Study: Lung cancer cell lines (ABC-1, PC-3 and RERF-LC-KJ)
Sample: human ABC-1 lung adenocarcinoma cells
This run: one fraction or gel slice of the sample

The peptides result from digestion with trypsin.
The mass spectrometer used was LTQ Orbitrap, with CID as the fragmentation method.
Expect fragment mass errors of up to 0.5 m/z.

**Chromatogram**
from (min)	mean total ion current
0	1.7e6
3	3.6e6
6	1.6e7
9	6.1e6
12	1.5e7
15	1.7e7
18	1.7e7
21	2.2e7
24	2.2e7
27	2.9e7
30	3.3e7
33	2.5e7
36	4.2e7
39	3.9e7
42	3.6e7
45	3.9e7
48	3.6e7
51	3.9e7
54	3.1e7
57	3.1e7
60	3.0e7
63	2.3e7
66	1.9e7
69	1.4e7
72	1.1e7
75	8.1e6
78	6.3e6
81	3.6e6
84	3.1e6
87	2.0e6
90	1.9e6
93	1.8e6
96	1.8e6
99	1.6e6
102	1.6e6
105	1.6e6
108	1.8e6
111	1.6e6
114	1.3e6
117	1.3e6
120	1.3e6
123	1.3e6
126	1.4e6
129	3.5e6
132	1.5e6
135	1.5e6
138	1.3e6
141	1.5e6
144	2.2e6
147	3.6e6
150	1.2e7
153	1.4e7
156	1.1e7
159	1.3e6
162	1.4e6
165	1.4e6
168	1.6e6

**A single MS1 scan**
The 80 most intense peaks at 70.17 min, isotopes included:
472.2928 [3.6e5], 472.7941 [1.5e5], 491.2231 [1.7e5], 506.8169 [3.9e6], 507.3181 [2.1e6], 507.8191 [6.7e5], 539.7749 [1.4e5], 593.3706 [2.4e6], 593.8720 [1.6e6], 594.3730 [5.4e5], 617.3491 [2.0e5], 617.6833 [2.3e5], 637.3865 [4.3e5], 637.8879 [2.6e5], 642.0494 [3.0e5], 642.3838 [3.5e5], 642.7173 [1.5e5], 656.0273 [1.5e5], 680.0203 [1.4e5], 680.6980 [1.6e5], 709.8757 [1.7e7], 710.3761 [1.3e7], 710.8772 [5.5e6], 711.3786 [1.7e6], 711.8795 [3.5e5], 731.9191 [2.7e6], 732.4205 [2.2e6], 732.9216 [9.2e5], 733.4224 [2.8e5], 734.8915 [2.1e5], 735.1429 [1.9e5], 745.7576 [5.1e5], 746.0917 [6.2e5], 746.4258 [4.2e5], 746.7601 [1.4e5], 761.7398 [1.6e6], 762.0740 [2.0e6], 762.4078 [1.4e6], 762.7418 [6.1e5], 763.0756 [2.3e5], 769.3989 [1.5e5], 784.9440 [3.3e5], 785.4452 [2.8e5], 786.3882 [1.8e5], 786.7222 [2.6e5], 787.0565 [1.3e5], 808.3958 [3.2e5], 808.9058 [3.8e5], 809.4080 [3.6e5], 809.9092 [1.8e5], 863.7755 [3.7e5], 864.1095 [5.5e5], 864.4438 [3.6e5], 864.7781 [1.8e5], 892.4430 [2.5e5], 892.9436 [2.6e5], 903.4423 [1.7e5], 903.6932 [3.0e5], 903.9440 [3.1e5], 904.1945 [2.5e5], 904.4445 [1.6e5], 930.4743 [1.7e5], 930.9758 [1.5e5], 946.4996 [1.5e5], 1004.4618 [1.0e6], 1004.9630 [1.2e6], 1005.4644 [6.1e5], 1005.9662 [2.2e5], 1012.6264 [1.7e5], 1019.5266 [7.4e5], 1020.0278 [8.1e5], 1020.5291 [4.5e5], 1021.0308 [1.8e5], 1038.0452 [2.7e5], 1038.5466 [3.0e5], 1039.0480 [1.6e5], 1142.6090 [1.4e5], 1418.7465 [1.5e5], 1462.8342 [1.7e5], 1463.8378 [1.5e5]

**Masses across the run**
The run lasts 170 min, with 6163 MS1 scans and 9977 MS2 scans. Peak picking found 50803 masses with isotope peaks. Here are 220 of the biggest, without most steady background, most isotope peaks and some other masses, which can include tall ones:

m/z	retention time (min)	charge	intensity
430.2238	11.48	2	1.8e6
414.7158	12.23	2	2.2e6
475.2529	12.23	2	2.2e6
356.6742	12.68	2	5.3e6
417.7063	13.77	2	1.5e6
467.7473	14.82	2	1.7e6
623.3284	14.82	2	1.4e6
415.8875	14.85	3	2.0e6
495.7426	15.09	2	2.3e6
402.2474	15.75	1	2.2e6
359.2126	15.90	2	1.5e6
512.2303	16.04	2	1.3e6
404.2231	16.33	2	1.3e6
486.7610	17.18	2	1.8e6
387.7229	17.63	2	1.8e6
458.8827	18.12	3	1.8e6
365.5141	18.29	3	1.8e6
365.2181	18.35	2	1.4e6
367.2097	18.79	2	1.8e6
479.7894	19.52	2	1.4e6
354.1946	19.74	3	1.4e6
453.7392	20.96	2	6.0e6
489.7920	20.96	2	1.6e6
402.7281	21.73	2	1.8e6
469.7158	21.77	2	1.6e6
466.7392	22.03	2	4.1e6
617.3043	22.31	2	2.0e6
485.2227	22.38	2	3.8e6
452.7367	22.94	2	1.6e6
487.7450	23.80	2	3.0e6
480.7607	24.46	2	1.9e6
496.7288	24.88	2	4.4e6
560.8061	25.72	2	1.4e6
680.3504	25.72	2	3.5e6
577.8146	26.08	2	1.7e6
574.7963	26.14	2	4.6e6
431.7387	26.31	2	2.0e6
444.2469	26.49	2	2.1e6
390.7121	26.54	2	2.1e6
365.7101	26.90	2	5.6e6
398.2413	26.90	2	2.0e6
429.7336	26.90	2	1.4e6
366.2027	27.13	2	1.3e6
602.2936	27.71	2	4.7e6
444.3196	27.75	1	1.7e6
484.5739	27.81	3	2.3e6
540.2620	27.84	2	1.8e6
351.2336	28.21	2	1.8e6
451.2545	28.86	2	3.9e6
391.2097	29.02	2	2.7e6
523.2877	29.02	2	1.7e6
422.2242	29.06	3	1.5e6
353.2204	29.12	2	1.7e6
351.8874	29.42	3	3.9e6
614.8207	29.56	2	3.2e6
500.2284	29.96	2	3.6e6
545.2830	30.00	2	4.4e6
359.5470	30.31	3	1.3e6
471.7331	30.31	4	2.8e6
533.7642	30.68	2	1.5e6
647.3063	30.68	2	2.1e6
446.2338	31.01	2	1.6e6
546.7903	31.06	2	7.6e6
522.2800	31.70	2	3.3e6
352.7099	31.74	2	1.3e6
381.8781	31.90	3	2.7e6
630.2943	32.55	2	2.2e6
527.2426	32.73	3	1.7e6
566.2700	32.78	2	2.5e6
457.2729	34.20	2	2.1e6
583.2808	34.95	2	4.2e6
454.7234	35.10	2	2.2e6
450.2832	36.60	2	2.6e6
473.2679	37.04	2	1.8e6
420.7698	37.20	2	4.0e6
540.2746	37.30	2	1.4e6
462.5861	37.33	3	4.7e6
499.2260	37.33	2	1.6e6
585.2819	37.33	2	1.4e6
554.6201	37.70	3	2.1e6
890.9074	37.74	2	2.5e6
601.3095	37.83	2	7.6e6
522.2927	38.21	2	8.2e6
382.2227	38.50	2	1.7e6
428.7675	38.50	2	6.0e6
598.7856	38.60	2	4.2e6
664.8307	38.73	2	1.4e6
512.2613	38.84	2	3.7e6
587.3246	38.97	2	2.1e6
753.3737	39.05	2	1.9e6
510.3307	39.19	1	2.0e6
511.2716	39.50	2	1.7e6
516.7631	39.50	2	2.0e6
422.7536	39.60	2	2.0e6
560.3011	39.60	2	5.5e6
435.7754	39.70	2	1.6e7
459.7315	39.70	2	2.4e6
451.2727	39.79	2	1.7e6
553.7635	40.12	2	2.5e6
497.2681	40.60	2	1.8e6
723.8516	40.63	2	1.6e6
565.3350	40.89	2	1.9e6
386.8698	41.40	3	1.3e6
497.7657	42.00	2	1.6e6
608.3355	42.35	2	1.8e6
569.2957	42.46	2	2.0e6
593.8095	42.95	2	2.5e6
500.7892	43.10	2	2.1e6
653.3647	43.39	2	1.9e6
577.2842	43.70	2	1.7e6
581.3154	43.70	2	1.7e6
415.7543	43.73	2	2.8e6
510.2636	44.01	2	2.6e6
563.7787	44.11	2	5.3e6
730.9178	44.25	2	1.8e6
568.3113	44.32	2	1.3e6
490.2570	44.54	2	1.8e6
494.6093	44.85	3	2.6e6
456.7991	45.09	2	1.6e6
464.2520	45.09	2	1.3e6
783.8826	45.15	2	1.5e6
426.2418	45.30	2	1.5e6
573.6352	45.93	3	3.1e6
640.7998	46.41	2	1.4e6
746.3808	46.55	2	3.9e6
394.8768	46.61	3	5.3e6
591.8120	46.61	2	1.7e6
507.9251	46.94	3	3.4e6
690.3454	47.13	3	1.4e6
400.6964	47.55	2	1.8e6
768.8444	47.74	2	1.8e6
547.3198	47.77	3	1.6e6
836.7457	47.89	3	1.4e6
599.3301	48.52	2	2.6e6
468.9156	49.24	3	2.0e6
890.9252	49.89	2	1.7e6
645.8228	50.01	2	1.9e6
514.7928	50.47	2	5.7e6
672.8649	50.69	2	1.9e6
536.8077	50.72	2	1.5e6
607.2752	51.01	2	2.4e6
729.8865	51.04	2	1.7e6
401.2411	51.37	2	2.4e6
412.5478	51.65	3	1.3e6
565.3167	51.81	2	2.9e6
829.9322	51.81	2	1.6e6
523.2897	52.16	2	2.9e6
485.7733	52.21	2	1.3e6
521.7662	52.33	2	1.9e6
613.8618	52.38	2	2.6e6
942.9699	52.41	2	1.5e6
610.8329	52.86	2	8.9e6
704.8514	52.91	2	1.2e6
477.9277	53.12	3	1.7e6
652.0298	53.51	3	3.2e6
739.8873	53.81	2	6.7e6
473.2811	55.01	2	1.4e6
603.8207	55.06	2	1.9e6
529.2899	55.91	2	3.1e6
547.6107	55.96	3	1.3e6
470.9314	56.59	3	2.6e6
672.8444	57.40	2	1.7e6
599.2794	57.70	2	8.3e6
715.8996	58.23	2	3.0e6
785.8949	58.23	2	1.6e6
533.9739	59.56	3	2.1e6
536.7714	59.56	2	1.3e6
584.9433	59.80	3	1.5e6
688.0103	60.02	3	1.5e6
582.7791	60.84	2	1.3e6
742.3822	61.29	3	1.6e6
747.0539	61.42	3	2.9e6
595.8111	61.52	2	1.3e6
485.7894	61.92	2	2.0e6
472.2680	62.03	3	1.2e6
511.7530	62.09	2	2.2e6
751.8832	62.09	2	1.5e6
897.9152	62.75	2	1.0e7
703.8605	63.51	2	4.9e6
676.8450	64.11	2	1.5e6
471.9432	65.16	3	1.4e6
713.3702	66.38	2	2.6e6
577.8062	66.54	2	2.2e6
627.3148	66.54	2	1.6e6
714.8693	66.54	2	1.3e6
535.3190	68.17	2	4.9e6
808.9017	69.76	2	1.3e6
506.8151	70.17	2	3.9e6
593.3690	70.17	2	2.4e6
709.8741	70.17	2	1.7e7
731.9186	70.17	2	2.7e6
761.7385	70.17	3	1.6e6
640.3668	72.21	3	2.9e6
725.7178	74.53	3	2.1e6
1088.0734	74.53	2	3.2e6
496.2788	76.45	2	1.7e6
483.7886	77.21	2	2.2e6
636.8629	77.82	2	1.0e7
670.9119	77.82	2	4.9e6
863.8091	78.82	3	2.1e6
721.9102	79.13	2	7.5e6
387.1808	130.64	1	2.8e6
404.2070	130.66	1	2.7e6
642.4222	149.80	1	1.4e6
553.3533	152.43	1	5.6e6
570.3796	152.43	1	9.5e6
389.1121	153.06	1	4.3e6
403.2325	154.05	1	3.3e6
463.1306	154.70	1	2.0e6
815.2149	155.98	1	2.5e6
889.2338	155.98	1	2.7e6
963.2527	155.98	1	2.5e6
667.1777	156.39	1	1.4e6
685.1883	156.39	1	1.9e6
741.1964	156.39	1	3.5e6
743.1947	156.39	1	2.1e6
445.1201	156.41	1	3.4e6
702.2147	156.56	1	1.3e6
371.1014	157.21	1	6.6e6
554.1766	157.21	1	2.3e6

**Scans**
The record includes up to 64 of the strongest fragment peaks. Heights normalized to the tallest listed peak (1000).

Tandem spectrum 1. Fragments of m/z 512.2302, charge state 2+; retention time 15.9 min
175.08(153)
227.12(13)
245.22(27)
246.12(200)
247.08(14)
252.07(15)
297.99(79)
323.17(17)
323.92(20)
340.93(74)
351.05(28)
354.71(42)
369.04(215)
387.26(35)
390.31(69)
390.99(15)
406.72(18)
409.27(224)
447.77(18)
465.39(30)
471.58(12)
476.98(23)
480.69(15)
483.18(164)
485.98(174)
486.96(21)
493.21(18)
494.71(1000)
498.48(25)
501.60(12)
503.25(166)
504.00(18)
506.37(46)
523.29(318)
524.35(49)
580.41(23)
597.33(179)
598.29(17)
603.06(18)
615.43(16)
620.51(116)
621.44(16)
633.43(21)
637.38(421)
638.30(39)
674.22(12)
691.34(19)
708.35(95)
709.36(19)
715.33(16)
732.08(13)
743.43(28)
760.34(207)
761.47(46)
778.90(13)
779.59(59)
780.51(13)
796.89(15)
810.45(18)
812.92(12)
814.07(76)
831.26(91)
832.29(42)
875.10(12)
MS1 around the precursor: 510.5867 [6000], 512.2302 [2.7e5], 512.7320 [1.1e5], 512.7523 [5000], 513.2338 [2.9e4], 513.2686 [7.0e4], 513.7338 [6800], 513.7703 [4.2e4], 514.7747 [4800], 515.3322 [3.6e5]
Peak labels: {"175.08": "y1", "246.12": "y2", "409.27": "y3", "523.29": "y4", "637.38": "y5", "708.35": "y6", "354.71": "y6^2", "779.59": "y7", "390.31": "y7^2", "245.22": "b2", "387.26": "b4", "506.37": "y4-17", "297.99": "b3-18", "369.04": "b4-18", "483.18": "b5-18", "597.33": "b6-18", "760.34": "b7-18", "831.26": "b8-18", "503.25": "p-18^2", "524.35": "y4 M+1", "638.30": "y5 M+1", "709.36": "y6 M+1", "761.47": "b7-18 M+1", "780.51": "y7 M+1"}
Putative IDs:
#1 EDAANNYAR	0.99
Source protein: Tubulin alpha-1B chain (TUBA1B, P68363) (or a close relative)

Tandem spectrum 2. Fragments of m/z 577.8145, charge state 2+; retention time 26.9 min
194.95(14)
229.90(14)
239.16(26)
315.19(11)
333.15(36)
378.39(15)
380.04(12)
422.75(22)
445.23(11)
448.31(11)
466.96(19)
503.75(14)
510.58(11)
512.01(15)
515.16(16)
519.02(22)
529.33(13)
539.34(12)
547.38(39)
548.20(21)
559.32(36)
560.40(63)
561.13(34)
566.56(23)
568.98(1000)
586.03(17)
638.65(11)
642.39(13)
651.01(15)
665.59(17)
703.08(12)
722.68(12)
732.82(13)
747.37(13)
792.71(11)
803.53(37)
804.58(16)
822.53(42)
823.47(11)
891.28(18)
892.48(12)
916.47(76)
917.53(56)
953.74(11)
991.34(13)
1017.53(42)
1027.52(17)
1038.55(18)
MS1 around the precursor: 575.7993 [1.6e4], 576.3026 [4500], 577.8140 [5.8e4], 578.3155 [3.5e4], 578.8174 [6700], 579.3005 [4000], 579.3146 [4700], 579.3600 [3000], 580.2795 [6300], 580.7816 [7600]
Peak labels: {"333.15": "y3", "561.13": "y5", "803.53": "y7", "916.47": "y8", "1017.53": "y9", "239.16": "b2", "822.53": "b7", "568.98": "p-18^2", "804.58": "y7 M+1", "823.47": "b7 M+1", "917.53": "y8 M+1"}
Putative IDs:
#1 HTLNQIDSVK	0.99
Source protein: Alpha-2-HS-glycoprotein (AHSG, P12763, Bos taurus), a common contaminant

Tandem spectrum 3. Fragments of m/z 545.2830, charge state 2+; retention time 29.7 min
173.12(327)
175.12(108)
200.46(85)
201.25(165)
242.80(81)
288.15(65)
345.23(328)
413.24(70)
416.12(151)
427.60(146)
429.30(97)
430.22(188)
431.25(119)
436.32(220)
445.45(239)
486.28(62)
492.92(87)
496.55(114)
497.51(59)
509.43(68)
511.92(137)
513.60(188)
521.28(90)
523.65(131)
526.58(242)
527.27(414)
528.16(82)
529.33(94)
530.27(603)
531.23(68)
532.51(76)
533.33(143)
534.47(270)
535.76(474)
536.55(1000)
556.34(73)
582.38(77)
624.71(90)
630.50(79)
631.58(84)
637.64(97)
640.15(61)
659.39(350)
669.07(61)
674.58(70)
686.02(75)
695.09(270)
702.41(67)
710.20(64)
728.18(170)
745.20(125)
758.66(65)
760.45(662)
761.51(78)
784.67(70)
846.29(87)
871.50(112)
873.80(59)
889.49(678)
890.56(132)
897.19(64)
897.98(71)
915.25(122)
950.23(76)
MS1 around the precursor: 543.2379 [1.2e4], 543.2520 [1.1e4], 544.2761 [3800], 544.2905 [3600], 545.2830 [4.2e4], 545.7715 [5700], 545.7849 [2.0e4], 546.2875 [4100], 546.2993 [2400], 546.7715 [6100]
Peak labels: {"175.12": "y1", "288.15": "y2", "345.23": "y3", "530.27": "y5", "659.39": "y6", "760.45": "y7", "889.49": "y8", "445.45": "y8^2", "201.25": "b2", "431.25": "b4", "413.24": "b4-18", "173.12": "a2", "536.55": "p-18^2", "531.23": "y5 M+1", "761.51": "y7 M+1", "890.56": "y8 M+1"}
Putative IDs:
#1 SLETENAGLR	0.99
Source protein: Prelamin-A/C (LMNA, P02545)

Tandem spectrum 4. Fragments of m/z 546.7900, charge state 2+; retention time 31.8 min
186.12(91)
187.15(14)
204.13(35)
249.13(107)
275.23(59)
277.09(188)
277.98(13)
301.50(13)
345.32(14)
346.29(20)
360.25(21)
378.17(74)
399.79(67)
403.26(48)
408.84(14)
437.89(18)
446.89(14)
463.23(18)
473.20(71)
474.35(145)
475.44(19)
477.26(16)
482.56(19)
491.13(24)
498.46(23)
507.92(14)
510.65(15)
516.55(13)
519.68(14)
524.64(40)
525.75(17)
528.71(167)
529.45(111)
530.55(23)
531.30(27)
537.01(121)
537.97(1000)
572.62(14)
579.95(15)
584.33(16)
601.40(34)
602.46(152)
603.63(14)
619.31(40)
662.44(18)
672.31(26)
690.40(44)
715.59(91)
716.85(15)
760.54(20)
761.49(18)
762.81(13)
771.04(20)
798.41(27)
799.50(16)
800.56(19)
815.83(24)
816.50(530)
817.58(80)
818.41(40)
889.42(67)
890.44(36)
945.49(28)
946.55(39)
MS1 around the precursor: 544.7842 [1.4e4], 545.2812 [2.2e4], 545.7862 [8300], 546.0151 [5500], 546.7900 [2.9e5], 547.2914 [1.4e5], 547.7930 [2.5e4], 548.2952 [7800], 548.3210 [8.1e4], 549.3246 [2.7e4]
Peak labels: {"204.13": "y2", "275.23": "y3", "403.26": "y4", "474.35": "y5", "602.46": "y6", "715.59": "y7", "816.50": "y8", "945.49": "y9", "277.09": "b2", "378.17": "b3", "619.31": "b5", "690.40": "b6", "818.41": "b7", "889.42": "b8", "946.55": "b9", "186.12": "y2-18", "798.41": "y8-18", "360.25": "b3-18", "601.40": "b5-18", "672.31": "b6-18", "249.13": "a2", "537.97": "p-18^2", "475.44": "y5 M+1", "603.63": "y6 M+1", "817.58": "y8 M+1", "890.44": "b8 M+1"}
Putative IDs:
#1 FETLQAQAGK	0.99
Source protein: Keratin, type II cytoskeletal 7 (KRT7, P08729) (or a close relative)

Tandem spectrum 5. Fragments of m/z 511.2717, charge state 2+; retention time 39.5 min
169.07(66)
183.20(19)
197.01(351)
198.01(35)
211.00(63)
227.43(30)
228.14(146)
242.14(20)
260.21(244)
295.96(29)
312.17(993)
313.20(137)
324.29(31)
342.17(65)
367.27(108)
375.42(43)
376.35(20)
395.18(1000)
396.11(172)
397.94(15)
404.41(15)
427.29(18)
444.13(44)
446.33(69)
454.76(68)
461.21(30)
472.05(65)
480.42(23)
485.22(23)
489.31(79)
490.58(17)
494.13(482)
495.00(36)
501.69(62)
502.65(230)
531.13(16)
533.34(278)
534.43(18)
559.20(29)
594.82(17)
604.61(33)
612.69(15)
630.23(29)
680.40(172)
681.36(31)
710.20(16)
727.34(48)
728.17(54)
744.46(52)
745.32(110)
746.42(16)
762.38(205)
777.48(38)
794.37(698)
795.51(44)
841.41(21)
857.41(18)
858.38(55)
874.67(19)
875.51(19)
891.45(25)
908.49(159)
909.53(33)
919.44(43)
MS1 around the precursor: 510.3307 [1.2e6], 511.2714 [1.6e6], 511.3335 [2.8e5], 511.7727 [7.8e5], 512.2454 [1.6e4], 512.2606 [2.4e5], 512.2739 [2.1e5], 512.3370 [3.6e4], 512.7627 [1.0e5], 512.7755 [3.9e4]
Peak labels: {"260.21": "y2", "446.33": "y4", "533.34": "y5", "680.40": "y6", "794.37": "y7", "908.49": "y8", "454.76": "y8^2", "228.14": "b2", "342.17": "b3", "489.31": "b4", "762.38": "b7", "242.14": "y2-18", "777.48": "y7-17", "891.45": "y8-17", "324.29": "b3-18", "559.20": "b5-17", "744.46": "b7-18", "745.32": "b7-17", "857.41": "b8-18", "858.38": "b8-17", "534.43": "y5 M+1", "681.36": "y6 M+1", "746.42": "b7-17 M+1", "795.51": "y7 M+1", "909.53": "y8 M+1"}
Putative IDs:
#1 INNFSADIK	0.99
Source protein: Plastin-3 (PLS3, P13797)

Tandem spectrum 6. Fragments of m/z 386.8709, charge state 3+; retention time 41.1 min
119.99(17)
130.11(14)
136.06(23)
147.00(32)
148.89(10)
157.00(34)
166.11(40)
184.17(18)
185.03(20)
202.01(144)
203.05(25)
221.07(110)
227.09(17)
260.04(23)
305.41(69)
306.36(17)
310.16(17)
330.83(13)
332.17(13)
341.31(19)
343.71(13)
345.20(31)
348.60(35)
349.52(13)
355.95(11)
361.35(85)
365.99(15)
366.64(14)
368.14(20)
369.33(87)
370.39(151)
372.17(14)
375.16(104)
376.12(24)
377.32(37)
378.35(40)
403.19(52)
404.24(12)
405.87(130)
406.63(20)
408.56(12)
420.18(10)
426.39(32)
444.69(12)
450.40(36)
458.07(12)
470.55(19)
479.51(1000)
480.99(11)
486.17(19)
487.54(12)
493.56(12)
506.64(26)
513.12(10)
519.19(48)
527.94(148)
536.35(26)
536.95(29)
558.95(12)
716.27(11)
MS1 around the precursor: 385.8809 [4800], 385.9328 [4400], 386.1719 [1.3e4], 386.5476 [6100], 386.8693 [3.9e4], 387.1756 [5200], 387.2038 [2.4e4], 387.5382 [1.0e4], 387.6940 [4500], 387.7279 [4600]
Peak labels: {"147.00": "y1", "426.39": "y4", "370.39": "y7^2", "405.87": "y8^2", "479.51": "y9^2", "536.35": "y10^2", "202.01": "b2", "506.64": "b10^2", "361.35": "y7-18^2", "185.03": "b2-17"}
Putative IDs:
#1 SNFAEALAAHK	0.99
Source protein: Protein disulfide-isomerase (P4HB, P07237)

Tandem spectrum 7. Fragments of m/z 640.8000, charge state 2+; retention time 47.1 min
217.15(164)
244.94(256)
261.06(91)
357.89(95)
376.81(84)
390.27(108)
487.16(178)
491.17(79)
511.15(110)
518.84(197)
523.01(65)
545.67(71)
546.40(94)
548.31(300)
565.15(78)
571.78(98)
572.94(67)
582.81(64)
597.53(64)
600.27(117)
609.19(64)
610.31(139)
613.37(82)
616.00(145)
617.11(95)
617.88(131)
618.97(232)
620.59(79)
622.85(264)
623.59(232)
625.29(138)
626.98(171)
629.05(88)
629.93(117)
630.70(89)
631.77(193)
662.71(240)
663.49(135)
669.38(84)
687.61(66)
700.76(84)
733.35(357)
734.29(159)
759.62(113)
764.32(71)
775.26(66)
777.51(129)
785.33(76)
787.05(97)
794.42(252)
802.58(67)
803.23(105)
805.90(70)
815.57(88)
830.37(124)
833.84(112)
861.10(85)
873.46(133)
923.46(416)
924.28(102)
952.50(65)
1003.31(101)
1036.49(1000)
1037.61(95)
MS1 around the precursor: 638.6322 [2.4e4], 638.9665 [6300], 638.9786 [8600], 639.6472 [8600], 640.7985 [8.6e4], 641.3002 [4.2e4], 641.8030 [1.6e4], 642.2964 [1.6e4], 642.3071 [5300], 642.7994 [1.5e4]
Peak labels: {"261.06": "y2", "390.27": "y3", "491.17": "y4", "548.31": "y5", "794.42": "y7", "923.46": "y8", "1036.49": "y9", "518.84": "y9^2", "487.16": "b4", "733.35": "b6", "600.27": "b5-18", "873.46": "b8-18", "217.15": "a2", "631.77": "p-18^2", "734.29": "b6 M+1", "924.28": "y8 M+1", "1037.61": "y9 M+1"}
Putative IDs:
#1 LMIEMDGTENK	0.99
Source protein: Alpha-enolase (ENO1, P06733)

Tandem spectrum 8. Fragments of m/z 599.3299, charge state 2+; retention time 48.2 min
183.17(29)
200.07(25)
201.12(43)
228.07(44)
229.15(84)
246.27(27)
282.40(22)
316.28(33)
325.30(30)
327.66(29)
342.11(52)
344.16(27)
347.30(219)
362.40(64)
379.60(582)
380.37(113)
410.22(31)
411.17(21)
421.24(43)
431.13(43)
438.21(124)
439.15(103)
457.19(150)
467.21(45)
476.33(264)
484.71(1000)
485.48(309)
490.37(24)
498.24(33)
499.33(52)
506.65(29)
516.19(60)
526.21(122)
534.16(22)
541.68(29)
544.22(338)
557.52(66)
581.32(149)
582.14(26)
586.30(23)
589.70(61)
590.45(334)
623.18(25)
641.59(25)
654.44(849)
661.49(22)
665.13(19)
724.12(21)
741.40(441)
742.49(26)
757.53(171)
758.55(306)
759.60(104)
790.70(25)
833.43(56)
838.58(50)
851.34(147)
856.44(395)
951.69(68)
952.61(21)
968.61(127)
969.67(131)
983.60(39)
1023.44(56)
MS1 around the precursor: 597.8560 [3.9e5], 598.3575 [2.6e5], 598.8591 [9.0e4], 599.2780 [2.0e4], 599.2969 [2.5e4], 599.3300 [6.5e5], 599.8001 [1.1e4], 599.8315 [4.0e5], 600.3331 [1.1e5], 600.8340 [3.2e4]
Peak labels: {"246.27": "y2", "347.30": "y3", "654.44": "y6", "741.40": "y7", "856.44": "y8", "969.67": "y9", "229.15": "b2", "342.11": "b3", "457.19": "b4", "544.22": "b5", "851.34": "b8", "1023.44": "b10", "228.07": "y2-18", "476.33": "y9-18^2", "526.21": "b5-18", "833.43": "b8-18", "201.12": "a2", "590.45": "p-18^2", "742.49": "y7 M+1"}
Putative IDs:
#1 LDIDSPPITAR	0.99
Source protein: Pyruvate kinase PKM (PKM, P14618)

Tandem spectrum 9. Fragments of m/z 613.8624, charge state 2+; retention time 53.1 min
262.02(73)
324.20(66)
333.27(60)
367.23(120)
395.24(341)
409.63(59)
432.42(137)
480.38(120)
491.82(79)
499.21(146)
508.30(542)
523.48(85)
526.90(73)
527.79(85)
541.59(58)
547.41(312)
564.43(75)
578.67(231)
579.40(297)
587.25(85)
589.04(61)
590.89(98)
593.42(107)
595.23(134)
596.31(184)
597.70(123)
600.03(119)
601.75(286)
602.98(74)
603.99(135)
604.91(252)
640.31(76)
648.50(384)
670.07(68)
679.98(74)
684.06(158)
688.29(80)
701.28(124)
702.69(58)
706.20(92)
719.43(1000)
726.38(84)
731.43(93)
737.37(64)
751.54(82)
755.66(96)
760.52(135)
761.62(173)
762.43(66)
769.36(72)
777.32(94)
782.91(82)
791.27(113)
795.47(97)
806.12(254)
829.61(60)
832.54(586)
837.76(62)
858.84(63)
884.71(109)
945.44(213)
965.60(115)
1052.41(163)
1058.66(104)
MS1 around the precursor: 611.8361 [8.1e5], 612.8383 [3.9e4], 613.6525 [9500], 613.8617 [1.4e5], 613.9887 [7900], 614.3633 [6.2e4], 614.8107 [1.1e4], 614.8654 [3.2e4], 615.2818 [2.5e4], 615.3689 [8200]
Peak labels: {"262.02": "y2", "333.27": "y3", "432.42": "y4", "547.41": "y5", "648.50": "y6", "719.43": "y7", "832.54": "y8", "945.44": "y9", "1058.66": "y10", "578.67": "y11^2", "395.24": "b4", "508.30": "b5", "579.40": "b6", "795.47": "b8", "965.60": "b10", "367.23": "a4", "480.38": "a5", "604.91": "p-18^2"}
Putative IDs:
#1 APILIATDVASR	0.99
Source protein: Probable ATP-dependent RNA helicase DDX5 (DDX5, P17844) (or a close relative)

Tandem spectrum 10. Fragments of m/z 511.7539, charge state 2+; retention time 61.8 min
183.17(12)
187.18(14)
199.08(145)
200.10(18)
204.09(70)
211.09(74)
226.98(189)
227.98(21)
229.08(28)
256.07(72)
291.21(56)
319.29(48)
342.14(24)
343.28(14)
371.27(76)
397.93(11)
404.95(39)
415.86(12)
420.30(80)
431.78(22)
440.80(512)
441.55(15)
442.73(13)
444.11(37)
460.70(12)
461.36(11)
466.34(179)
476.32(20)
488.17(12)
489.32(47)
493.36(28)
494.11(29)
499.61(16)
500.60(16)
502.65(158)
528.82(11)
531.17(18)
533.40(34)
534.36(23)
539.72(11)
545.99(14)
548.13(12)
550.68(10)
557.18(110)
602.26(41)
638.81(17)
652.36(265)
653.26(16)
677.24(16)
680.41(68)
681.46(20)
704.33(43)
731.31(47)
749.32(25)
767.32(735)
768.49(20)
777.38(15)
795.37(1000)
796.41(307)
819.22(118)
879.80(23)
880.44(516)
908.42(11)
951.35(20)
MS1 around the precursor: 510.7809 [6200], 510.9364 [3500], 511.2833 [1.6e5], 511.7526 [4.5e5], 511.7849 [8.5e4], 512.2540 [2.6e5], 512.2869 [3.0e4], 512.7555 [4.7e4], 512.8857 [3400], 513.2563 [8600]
Peak labels: {"204.09": "y2", "319.29": "y3", "466.34": "y4", "652.36": "y5", "767.32": "y6", "880.44": "y7", "440.80": "y7^2", "256.07": "b3", "371.27": "b4", "557.18": "b5", "704.33": "b6", "819.22": "b7", "749.32": "y6-18", "502.65": "p-18^2", "653.26": "y5 M+1", "768.49": "y6 M+1"}
Putative IDs:
#1 AAIDWFDGK	0.99
Source protein: TATA-binding protein-associated factor 2N (TAF15, Q92804) (or a close relative)

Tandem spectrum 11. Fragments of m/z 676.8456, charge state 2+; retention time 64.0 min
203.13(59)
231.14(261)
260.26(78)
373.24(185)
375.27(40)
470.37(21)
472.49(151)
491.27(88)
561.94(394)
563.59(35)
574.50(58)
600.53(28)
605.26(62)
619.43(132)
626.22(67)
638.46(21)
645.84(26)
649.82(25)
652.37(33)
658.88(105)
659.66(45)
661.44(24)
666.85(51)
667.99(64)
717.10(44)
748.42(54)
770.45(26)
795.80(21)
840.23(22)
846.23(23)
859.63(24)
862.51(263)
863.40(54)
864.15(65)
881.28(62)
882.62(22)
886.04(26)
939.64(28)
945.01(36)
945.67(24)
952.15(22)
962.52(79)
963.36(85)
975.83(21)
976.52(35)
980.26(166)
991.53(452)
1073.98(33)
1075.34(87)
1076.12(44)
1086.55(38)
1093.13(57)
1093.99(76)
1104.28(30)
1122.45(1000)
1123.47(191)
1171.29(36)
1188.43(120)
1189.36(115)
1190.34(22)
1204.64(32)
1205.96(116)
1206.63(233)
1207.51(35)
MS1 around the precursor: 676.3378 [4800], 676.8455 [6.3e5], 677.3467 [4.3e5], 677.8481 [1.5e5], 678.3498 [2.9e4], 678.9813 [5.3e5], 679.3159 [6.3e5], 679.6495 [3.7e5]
Peak labels: {"260.26": "y2", "373.24": "y3", "472.49": "y4", "619.43": "y5", "748.42": "y6", "862.51": "y7", "991.53": "y8", "1122.45": "y9", "561.94": "y9^2", "231.14": "b2", "491.27": "b4", "605.26": "b5", "881.28": "b7", "980.26": "b8", "1206.63": "b10", "962.52": "b8-18", "963.36": "b8-17", "1075.34": "b9-18", "1188.43": "b10-18", "203.13": "a2", "667.99": "p-18^2", "1123.47": "y9 M+1", "1207.51": "b10 M+1"}
Putative IDs:
#1 TEMENEFVLIK	0.99
Source protein: Keratin, type II cytoskeletal 8 (KRT8, P05787) (or a close relative)

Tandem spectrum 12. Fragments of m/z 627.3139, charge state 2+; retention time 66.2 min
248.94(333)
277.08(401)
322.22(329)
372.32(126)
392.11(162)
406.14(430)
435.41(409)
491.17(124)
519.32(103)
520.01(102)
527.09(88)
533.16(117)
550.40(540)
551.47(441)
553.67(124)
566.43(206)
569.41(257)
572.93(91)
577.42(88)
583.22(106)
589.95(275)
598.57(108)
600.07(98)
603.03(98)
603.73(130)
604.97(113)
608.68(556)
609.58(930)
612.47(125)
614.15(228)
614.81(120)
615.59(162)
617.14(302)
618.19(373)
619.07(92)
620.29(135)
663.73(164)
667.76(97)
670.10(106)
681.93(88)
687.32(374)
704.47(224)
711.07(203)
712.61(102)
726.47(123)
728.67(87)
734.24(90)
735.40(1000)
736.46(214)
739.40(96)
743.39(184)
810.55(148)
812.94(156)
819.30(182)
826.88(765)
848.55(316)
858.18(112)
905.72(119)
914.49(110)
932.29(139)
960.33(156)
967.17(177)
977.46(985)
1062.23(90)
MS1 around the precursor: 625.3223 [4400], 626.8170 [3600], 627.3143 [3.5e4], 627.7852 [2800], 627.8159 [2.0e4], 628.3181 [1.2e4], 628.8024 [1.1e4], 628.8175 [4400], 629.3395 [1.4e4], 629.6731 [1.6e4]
Peak labels: {"322.22": "y2", "435.41": "y3", "550.40": "y4", "735.40": "y6", "848.55": "y7", "977.46": "y8", "277.08": "b2", "406.14": "b3", "519.32": "b4", "704.47": "b6", "819.30": "b7", "932.29": "b8", "914.49": "b8-18", "248.94": "a2", "618.19": "p-18^2", "736.46": "y6 M+1"}
Putative IDs:
#1 FEELNADLFR	0.99
Source protein: Heat shock cognate 71 kDa protein (HSPA8, P11142) (or a close relative)

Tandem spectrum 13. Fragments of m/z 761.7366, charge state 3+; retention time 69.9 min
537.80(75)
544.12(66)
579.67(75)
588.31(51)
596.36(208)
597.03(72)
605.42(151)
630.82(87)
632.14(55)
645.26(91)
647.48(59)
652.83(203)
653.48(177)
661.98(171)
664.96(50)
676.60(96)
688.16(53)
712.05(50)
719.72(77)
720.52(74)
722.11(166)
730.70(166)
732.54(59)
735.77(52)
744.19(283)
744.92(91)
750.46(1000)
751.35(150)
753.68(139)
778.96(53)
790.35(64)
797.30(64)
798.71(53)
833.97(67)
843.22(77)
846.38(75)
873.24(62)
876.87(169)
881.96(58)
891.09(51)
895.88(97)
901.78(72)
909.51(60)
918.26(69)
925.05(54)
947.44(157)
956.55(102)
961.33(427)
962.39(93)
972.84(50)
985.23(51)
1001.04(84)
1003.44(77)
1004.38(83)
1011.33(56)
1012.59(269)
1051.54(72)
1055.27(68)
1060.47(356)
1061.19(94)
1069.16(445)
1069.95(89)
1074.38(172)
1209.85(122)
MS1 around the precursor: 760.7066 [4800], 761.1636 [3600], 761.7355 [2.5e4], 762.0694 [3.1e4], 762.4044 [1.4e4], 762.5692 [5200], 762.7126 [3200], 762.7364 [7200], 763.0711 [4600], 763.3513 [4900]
Peak labels: {"732.54": "y6", "846.38": "y7", "961.33": "y8", "1074.38": "y9", "588.31": "y10^2", "645.26": "y11^2", "730.70": "y13^2", "605.42": "b11^2", "661.98": "b12^2", "833.97": "b15^2", "1012.59": "b18^2", "1069.16": "b19^2", "722.11": "y13-18^2", "596.36": "b11-18^2", "652.83": "b12-18^2 or y17^3", "1060.47": "b19-18^2 or b19-17^2", "962.39": "y8 M+1"}
Putative IDs:
#1 IITHPNFNGNTLDNDIMLIK	0.99
Source protein: Trypsin (P00761, Sus scrofa), a common contaminant

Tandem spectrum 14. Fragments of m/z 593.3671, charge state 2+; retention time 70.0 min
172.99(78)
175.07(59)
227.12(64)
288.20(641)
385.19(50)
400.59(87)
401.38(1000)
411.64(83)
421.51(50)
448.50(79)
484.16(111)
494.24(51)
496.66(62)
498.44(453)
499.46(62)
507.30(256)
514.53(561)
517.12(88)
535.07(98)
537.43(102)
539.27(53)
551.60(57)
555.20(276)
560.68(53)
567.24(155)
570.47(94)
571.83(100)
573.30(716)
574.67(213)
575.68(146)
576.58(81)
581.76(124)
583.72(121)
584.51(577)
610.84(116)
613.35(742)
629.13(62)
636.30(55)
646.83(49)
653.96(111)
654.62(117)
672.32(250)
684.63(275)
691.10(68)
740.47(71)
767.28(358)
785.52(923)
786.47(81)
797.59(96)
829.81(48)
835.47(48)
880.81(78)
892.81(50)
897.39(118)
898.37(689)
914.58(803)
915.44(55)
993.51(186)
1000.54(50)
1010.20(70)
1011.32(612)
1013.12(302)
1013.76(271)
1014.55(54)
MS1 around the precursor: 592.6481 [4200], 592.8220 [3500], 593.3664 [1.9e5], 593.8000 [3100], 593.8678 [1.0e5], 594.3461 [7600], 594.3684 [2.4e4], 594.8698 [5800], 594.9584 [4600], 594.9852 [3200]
Peak labels: {"175.07": "y1", "288.20": "y2", "401.38": "y3", "514.53": "y4", "613.35": "y5", "684.63": "y6", "785.52": "y7", "914.58": "y8", "1013.76": "y9", "507.30": "y9^2", "172.99": "b2", "573.30": "b6", "672.32": "b7", "898.37": "b9", "484.16": "b5-18", "555.20": "b6-18", "993.51": "b10-18", "584.51": "p-18^2", "786.47": "y7 M+1", "915.44": "y8 M+1"}
Putative IDs:
#1 TAVETAVLLLR	0.99
Source protein: T-complex protein 1 subunit gamma (CCT3, P49368)

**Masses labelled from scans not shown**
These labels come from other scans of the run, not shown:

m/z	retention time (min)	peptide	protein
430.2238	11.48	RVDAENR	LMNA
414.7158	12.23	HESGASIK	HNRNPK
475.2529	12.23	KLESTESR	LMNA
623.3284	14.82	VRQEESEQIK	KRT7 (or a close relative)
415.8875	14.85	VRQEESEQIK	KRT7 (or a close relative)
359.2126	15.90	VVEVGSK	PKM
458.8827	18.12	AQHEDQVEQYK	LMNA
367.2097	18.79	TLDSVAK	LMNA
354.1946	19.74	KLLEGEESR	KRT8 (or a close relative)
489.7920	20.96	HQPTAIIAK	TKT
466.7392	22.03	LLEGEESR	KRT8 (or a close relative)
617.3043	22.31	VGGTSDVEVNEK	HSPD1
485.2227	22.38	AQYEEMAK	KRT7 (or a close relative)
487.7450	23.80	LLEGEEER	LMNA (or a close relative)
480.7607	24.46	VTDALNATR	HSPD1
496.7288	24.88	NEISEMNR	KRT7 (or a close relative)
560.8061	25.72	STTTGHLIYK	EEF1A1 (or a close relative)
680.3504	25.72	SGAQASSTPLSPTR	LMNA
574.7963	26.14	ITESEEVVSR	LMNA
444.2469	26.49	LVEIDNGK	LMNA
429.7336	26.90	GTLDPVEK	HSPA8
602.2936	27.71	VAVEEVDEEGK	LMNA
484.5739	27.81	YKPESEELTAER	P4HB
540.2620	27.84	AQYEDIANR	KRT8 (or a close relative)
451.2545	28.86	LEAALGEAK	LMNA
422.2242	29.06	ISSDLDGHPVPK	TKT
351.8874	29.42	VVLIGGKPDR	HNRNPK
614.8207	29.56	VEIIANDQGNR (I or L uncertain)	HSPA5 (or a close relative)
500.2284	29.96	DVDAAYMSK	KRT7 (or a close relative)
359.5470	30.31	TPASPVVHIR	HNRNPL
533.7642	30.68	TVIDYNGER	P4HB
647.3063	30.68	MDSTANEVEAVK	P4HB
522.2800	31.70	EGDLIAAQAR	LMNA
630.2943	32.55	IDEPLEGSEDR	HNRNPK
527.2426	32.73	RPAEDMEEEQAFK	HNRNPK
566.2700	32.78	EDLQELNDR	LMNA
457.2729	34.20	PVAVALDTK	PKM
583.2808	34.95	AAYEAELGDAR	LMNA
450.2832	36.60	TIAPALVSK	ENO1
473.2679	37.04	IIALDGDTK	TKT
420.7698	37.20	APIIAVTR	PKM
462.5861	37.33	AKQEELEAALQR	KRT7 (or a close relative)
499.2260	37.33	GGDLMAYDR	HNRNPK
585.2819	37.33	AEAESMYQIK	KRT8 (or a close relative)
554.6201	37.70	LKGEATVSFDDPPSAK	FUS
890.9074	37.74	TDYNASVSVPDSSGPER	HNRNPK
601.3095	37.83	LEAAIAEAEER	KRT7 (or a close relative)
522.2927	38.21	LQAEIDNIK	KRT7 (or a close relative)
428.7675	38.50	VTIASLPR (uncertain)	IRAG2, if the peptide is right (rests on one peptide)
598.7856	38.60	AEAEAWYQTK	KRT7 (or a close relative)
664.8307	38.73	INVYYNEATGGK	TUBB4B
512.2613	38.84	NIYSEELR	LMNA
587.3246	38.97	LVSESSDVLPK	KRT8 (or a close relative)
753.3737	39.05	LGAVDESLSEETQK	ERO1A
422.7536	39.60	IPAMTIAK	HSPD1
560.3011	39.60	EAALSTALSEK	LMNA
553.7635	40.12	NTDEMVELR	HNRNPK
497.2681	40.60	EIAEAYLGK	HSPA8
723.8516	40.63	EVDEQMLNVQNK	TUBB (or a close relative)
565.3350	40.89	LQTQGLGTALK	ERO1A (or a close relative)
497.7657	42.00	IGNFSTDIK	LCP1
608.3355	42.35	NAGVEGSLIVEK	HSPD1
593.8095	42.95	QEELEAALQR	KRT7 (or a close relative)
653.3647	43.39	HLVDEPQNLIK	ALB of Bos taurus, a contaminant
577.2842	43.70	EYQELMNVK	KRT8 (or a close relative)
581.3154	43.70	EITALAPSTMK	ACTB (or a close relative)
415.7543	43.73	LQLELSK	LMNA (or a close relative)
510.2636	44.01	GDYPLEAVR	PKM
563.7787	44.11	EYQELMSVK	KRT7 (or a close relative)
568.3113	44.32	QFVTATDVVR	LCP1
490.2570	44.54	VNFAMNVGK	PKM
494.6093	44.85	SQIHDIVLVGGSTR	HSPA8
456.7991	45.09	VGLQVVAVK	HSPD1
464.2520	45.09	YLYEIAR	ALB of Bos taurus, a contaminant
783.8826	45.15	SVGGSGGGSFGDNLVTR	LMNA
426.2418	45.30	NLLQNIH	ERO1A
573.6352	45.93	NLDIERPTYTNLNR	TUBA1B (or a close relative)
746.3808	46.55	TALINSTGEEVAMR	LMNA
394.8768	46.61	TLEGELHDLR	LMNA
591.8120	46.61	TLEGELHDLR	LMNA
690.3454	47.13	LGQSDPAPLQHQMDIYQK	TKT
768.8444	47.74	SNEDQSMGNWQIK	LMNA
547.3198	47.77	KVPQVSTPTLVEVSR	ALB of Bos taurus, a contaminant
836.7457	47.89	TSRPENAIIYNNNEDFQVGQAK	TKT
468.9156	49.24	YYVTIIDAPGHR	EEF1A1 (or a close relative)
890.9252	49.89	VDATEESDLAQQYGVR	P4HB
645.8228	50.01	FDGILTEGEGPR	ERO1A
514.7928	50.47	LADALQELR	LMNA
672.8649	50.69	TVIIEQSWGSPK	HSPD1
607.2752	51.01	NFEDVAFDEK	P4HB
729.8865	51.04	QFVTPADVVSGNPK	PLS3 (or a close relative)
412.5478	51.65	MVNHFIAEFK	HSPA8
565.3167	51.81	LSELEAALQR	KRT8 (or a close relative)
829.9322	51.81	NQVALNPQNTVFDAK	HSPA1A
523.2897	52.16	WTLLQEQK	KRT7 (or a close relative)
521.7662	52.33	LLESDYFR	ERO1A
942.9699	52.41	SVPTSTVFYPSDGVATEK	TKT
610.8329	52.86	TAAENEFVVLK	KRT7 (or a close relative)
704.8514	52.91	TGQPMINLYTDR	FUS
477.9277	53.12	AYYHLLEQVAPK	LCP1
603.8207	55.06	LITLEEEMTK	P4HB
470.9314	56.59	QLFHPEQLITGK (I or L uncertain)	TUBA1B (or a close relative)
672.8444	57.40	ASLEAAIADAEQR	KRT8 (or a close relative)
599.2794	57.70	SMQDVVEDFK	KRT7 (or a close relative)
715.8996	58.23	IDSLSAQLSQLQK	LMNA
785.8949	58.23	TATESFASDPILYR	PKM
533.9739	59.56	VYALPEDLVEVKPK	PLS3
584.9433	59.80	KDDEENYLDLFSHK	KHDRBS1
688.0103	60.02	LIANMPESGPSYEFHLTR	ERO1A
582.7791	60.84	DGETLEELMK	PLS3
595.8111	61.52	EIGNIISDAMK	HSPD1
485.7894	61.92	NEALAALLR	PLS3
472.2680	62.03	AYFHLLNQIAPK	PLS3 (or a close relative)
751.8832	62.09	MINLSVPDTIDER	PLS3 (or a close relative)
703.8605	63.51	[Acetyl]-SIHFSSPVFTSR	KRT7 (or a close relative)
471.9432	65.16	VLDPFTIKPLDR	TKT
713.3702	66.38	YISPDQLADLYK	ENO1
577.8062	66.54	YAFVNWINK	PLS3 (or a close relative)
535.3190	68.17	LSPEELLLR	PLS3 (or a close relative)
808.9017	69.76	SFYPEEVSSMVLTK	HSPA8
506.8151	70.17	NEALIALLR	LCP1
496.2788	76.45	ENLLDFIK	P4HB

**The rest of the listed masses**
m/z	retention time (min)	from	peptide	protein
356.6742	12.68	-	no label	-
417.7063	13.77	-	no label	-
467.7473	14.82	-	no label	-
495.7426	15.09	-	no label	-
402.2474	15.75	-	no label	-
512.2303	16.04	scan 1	EDAANNYAR	TUBA1B (or a close relative)
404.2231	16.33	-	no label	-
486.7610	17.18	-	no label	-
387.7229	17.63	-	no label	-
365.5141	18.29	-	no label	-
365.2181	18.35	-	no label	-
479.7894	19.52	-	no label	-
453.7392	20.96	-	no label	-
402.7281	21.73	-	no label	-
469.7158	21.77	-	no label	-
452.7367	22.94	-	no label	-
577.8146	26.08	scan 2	HTLNQIDSVK	AHSG of Bos taurus, a contaminant
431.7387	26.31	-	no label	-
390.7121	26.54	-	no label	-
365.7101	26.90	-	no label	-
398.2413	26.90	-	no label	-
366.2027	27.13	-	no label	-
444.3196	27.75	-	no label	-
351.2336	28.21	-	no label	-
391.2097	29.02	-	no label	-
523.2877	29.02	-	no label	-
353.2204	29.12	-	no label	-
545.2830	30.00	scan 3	SLETENAGLR	LMNA
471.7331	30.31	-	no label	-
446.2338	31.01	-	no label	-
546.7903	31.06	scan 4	FETLQAQAGK	KRT7 (or a close relative)
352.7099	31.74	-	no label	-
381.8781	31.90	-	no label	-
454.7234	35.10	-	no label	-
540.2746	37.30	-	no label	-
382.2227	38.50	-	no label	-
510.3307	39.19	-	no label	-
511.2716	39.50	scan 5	INNFSADIK	PLS3
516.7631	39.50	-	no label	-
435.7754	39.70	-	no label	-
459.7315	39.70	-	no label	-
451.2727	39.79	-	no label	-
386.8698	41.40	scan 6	SNFAEALAAHK	P4HB
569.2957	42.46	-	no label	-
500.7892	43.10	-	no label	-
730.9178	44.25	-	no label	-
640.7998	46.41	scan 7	LMIEMDGTENK	ENO1
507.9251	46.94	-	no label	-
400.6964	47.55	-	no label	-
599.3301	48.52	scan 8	LDIDSPPITAR	PKM
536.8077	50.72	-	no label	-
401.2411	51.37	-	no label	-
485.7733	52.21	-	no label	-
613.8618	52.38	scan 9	APILIATDVASR	DDX5 (or a close relative)
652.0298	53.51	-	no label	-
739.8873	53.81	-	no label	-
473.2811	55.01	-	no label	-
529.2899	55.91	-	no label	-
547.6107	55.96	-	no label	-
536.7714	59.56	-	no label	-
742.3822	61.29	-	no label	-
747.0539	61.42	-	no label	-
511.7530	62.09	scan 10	AAIDWFDGK	TAF15 (or a close relative)
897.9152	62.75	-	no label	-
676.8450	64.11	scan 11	TEMENEFVLIK	KRT8 (or a close relative)
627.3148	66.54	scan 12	FEELNADLFR	HSPA8 (or a close relative)
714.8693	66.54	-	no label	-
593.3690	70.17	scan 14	TAVETAVLLLR	CCT3
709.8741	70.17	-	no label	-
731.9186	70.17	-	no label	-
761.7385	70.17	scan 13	IITHPNFNGNTLDNDIMLIK	Trypsin (P00761) of Sus scrofa, a contaminant
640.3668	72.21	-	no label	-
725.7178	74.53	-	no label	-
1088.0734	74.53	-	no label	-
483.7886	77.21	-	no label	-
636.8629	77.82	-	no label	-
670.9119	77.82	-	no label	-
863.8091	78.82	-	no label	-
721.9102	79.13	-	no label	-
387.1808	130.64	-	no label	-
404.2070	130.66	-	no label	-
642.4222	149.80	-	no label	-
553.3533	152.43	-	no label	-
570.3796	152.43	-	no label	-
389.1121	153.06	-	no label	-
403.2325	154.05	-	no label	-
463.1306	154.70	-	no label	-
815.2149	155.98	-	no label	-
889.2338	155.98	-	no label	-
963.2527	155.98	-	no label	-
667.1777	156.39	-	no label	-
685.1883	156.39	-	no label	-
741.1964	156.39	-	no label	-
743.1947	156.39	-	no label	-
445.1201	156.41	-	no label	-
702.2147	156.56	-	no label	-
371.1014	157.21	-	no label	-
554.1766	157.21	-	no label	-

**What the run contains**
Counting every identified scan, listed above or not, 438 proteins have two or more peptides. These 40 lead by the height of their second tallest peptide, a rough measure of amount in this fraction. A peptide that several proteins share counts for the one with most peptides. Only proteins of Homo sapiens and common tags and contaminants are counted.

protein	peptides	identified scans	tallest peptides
Keratin, type II cytoskeletal 7 (KRT7, P08729)	28	94	8.9e6 8.3e6 8.2e6
Prelamin-A/C (LMNA, P02545)	47	120	5.7e6 5.5e6 5.3e6
Keratin, type II cytoskeletal 8 (KRT8, P05787)	29	48	9.3e6 4.1e6 2.9e6
Pyruvate kinase PKM (PKM, P14618)	33	59	4.0e6 3.5e6 2.6e6
Heterogeneous nuclear ribonucleoprotein K (HNRNPK, P61978)	22	45	3.9e6 3.1e6 2.5e6
Tubulin alpha-1B chain (TUBA1B, P68363) (or a close relative)	19	41	3.1e6 3.0e6 2.8e6
Elongation factor 1-alpha 1 (EEF1A1, P68104) (or a close relative)	16	25	2.9e6 2.7e6 2.0e6
Heat shock cognate 71 kDa protein (HSPA8, P11142)	26	62	3.8e6 2.6e6 2.4e6
Endoplasmic reticulum chaperone BiP (HSPA5, P11021)	28	44	3.2e6 2.6e6 7.5e5
Alpha-enolase (ENO1, P06733)	16	35	2.6e6 2.6e6 1.4e6
Protein disulfide-isomerase (P4HB, P07237)	31	53	2.4e6 2.3e6 2.1e6
Plastin-3 (PLS3, P13797)	30	58	4.9e6 2.2e6 2.1e6
60 kDa heat shock protein, mitochondrial (HSPD1, P10809)	28	49	2.0e6 2.0e6 1.9e6
Trypsin (P00761, Sus scrofa), a common contaminant	5	15	1.0e7 2.0e6 1.6e6
Albumin (ALB, P02769, Bos taurus), a common contaminant	21	26	2.5e6 1.9e6 1.6e6
ERO1-like protein alpha (ERO1A, Q96HE7)	13	22	1.9e6 1.9e6 1.9e6
Plastin-2 (LCP1, P13796)	21	35	3.9e6 1.7e6 1.6e6
Actin, cytoplasmic 1 (ACTB, P60709) (or a close relative)	13	22	1.7e6 1.7e6 1.5e6
Heat shock 70 kDa protein 1A (HSPA1A, P0DMV8)	17	37	1.9e6 1.6e6 1.3e6
Transketolase (TKT, P29401)	23	33	1.8e6 1.6e6 1.5e6
Tubulin beta chain (TUBB, P07437)	20	44	1.6e6 1.5e6 1.3e6
Probable ATP-dependent RNA helicase DDX5 (DDX5, P17844)	18	22	2.6e6 1.2e6 8.1e5
RNA-binding protein FUS (FUS, P35637)	6	11	2.1e6 1.2e6 4.0e5
Stress-induced-phosphoprotein 1 (STIP1, P31948)	28	34	1.3e6 1.1e6 1.0e6
T-complex protein 1 subunit gamma (CCT3, P49368)	20	26	2.4e6 1.1e6 7.0e5
KH domain-containing, RNA-binding, signal transduction-associated protein 1 (KHDRBS1, Q07666)	7	9	1.5e6 1.1e6 3.8e5
Alpha-2-HS-glycoprotein (AHSG, P12763, Bos taurus), a common contaminant	6	9	1.7e6 1.1e6 7.1e5
Tubulin beta-4B chain (TUBB4B, P68371)	4	12	1.4e6 1.0e6 3.9e5
Bifunctional purine biosynthesis protein ATIC (ATIC, P31939)	22	27	9.9e5 9.8e5 7.6e5
TATA-binding protein-associated factor 2N (TAF15, Q92804)	6	8	2.2e6 9.7e5 1.5e5
Heterogeneous nuclear ribonucleoprotein L (HNRNPL, P14866)	14	23	1.3e6 9.6e5 9.6e5
Heterogeneous nuclear ribonucleoprotein Q (SYNCRIP, O60506)	22	30	9.6e5 9.3e5 8.7e5
Polyadenylate-binding protein 1 (PABPC1, P11940)	29	40	1.0e6 8.9e5 8.5e5
Cytoskeleton-associated protein 4 (CKAP4, Q07065)	28	38	9.1e5 8.3e5 7.1e5
Ras GTPase-activating protein-binding protein 1 (G3BP1, Q13283)	17	27	8.4e5 8.2e5 7.1e5
Protein disulfide-isomerase A3 (PDIA3, P30101)	18	20	1.2e6 8.0e5 8.0e5
Lamin-B2 (LMNB2, Q03252)	32	37	9.5e5 7.8e5 5.8e5
X-ray repair cross-complementing protein 6 (XRCC6, P12956)	18	25	7.2e5 7.2e5 5.0e5
Dihydrolipoyllysine-residue acetyltransferase component of pyruvate dehydrogenase complex, mitochondrial (DLAT, P10515)	11	14	1.2e6 6.8e5 5.3e5
Stress-70 protein, mitochondrial (HSPA9, P38646)	27	37	8.7e5 6.7e5 4.9e5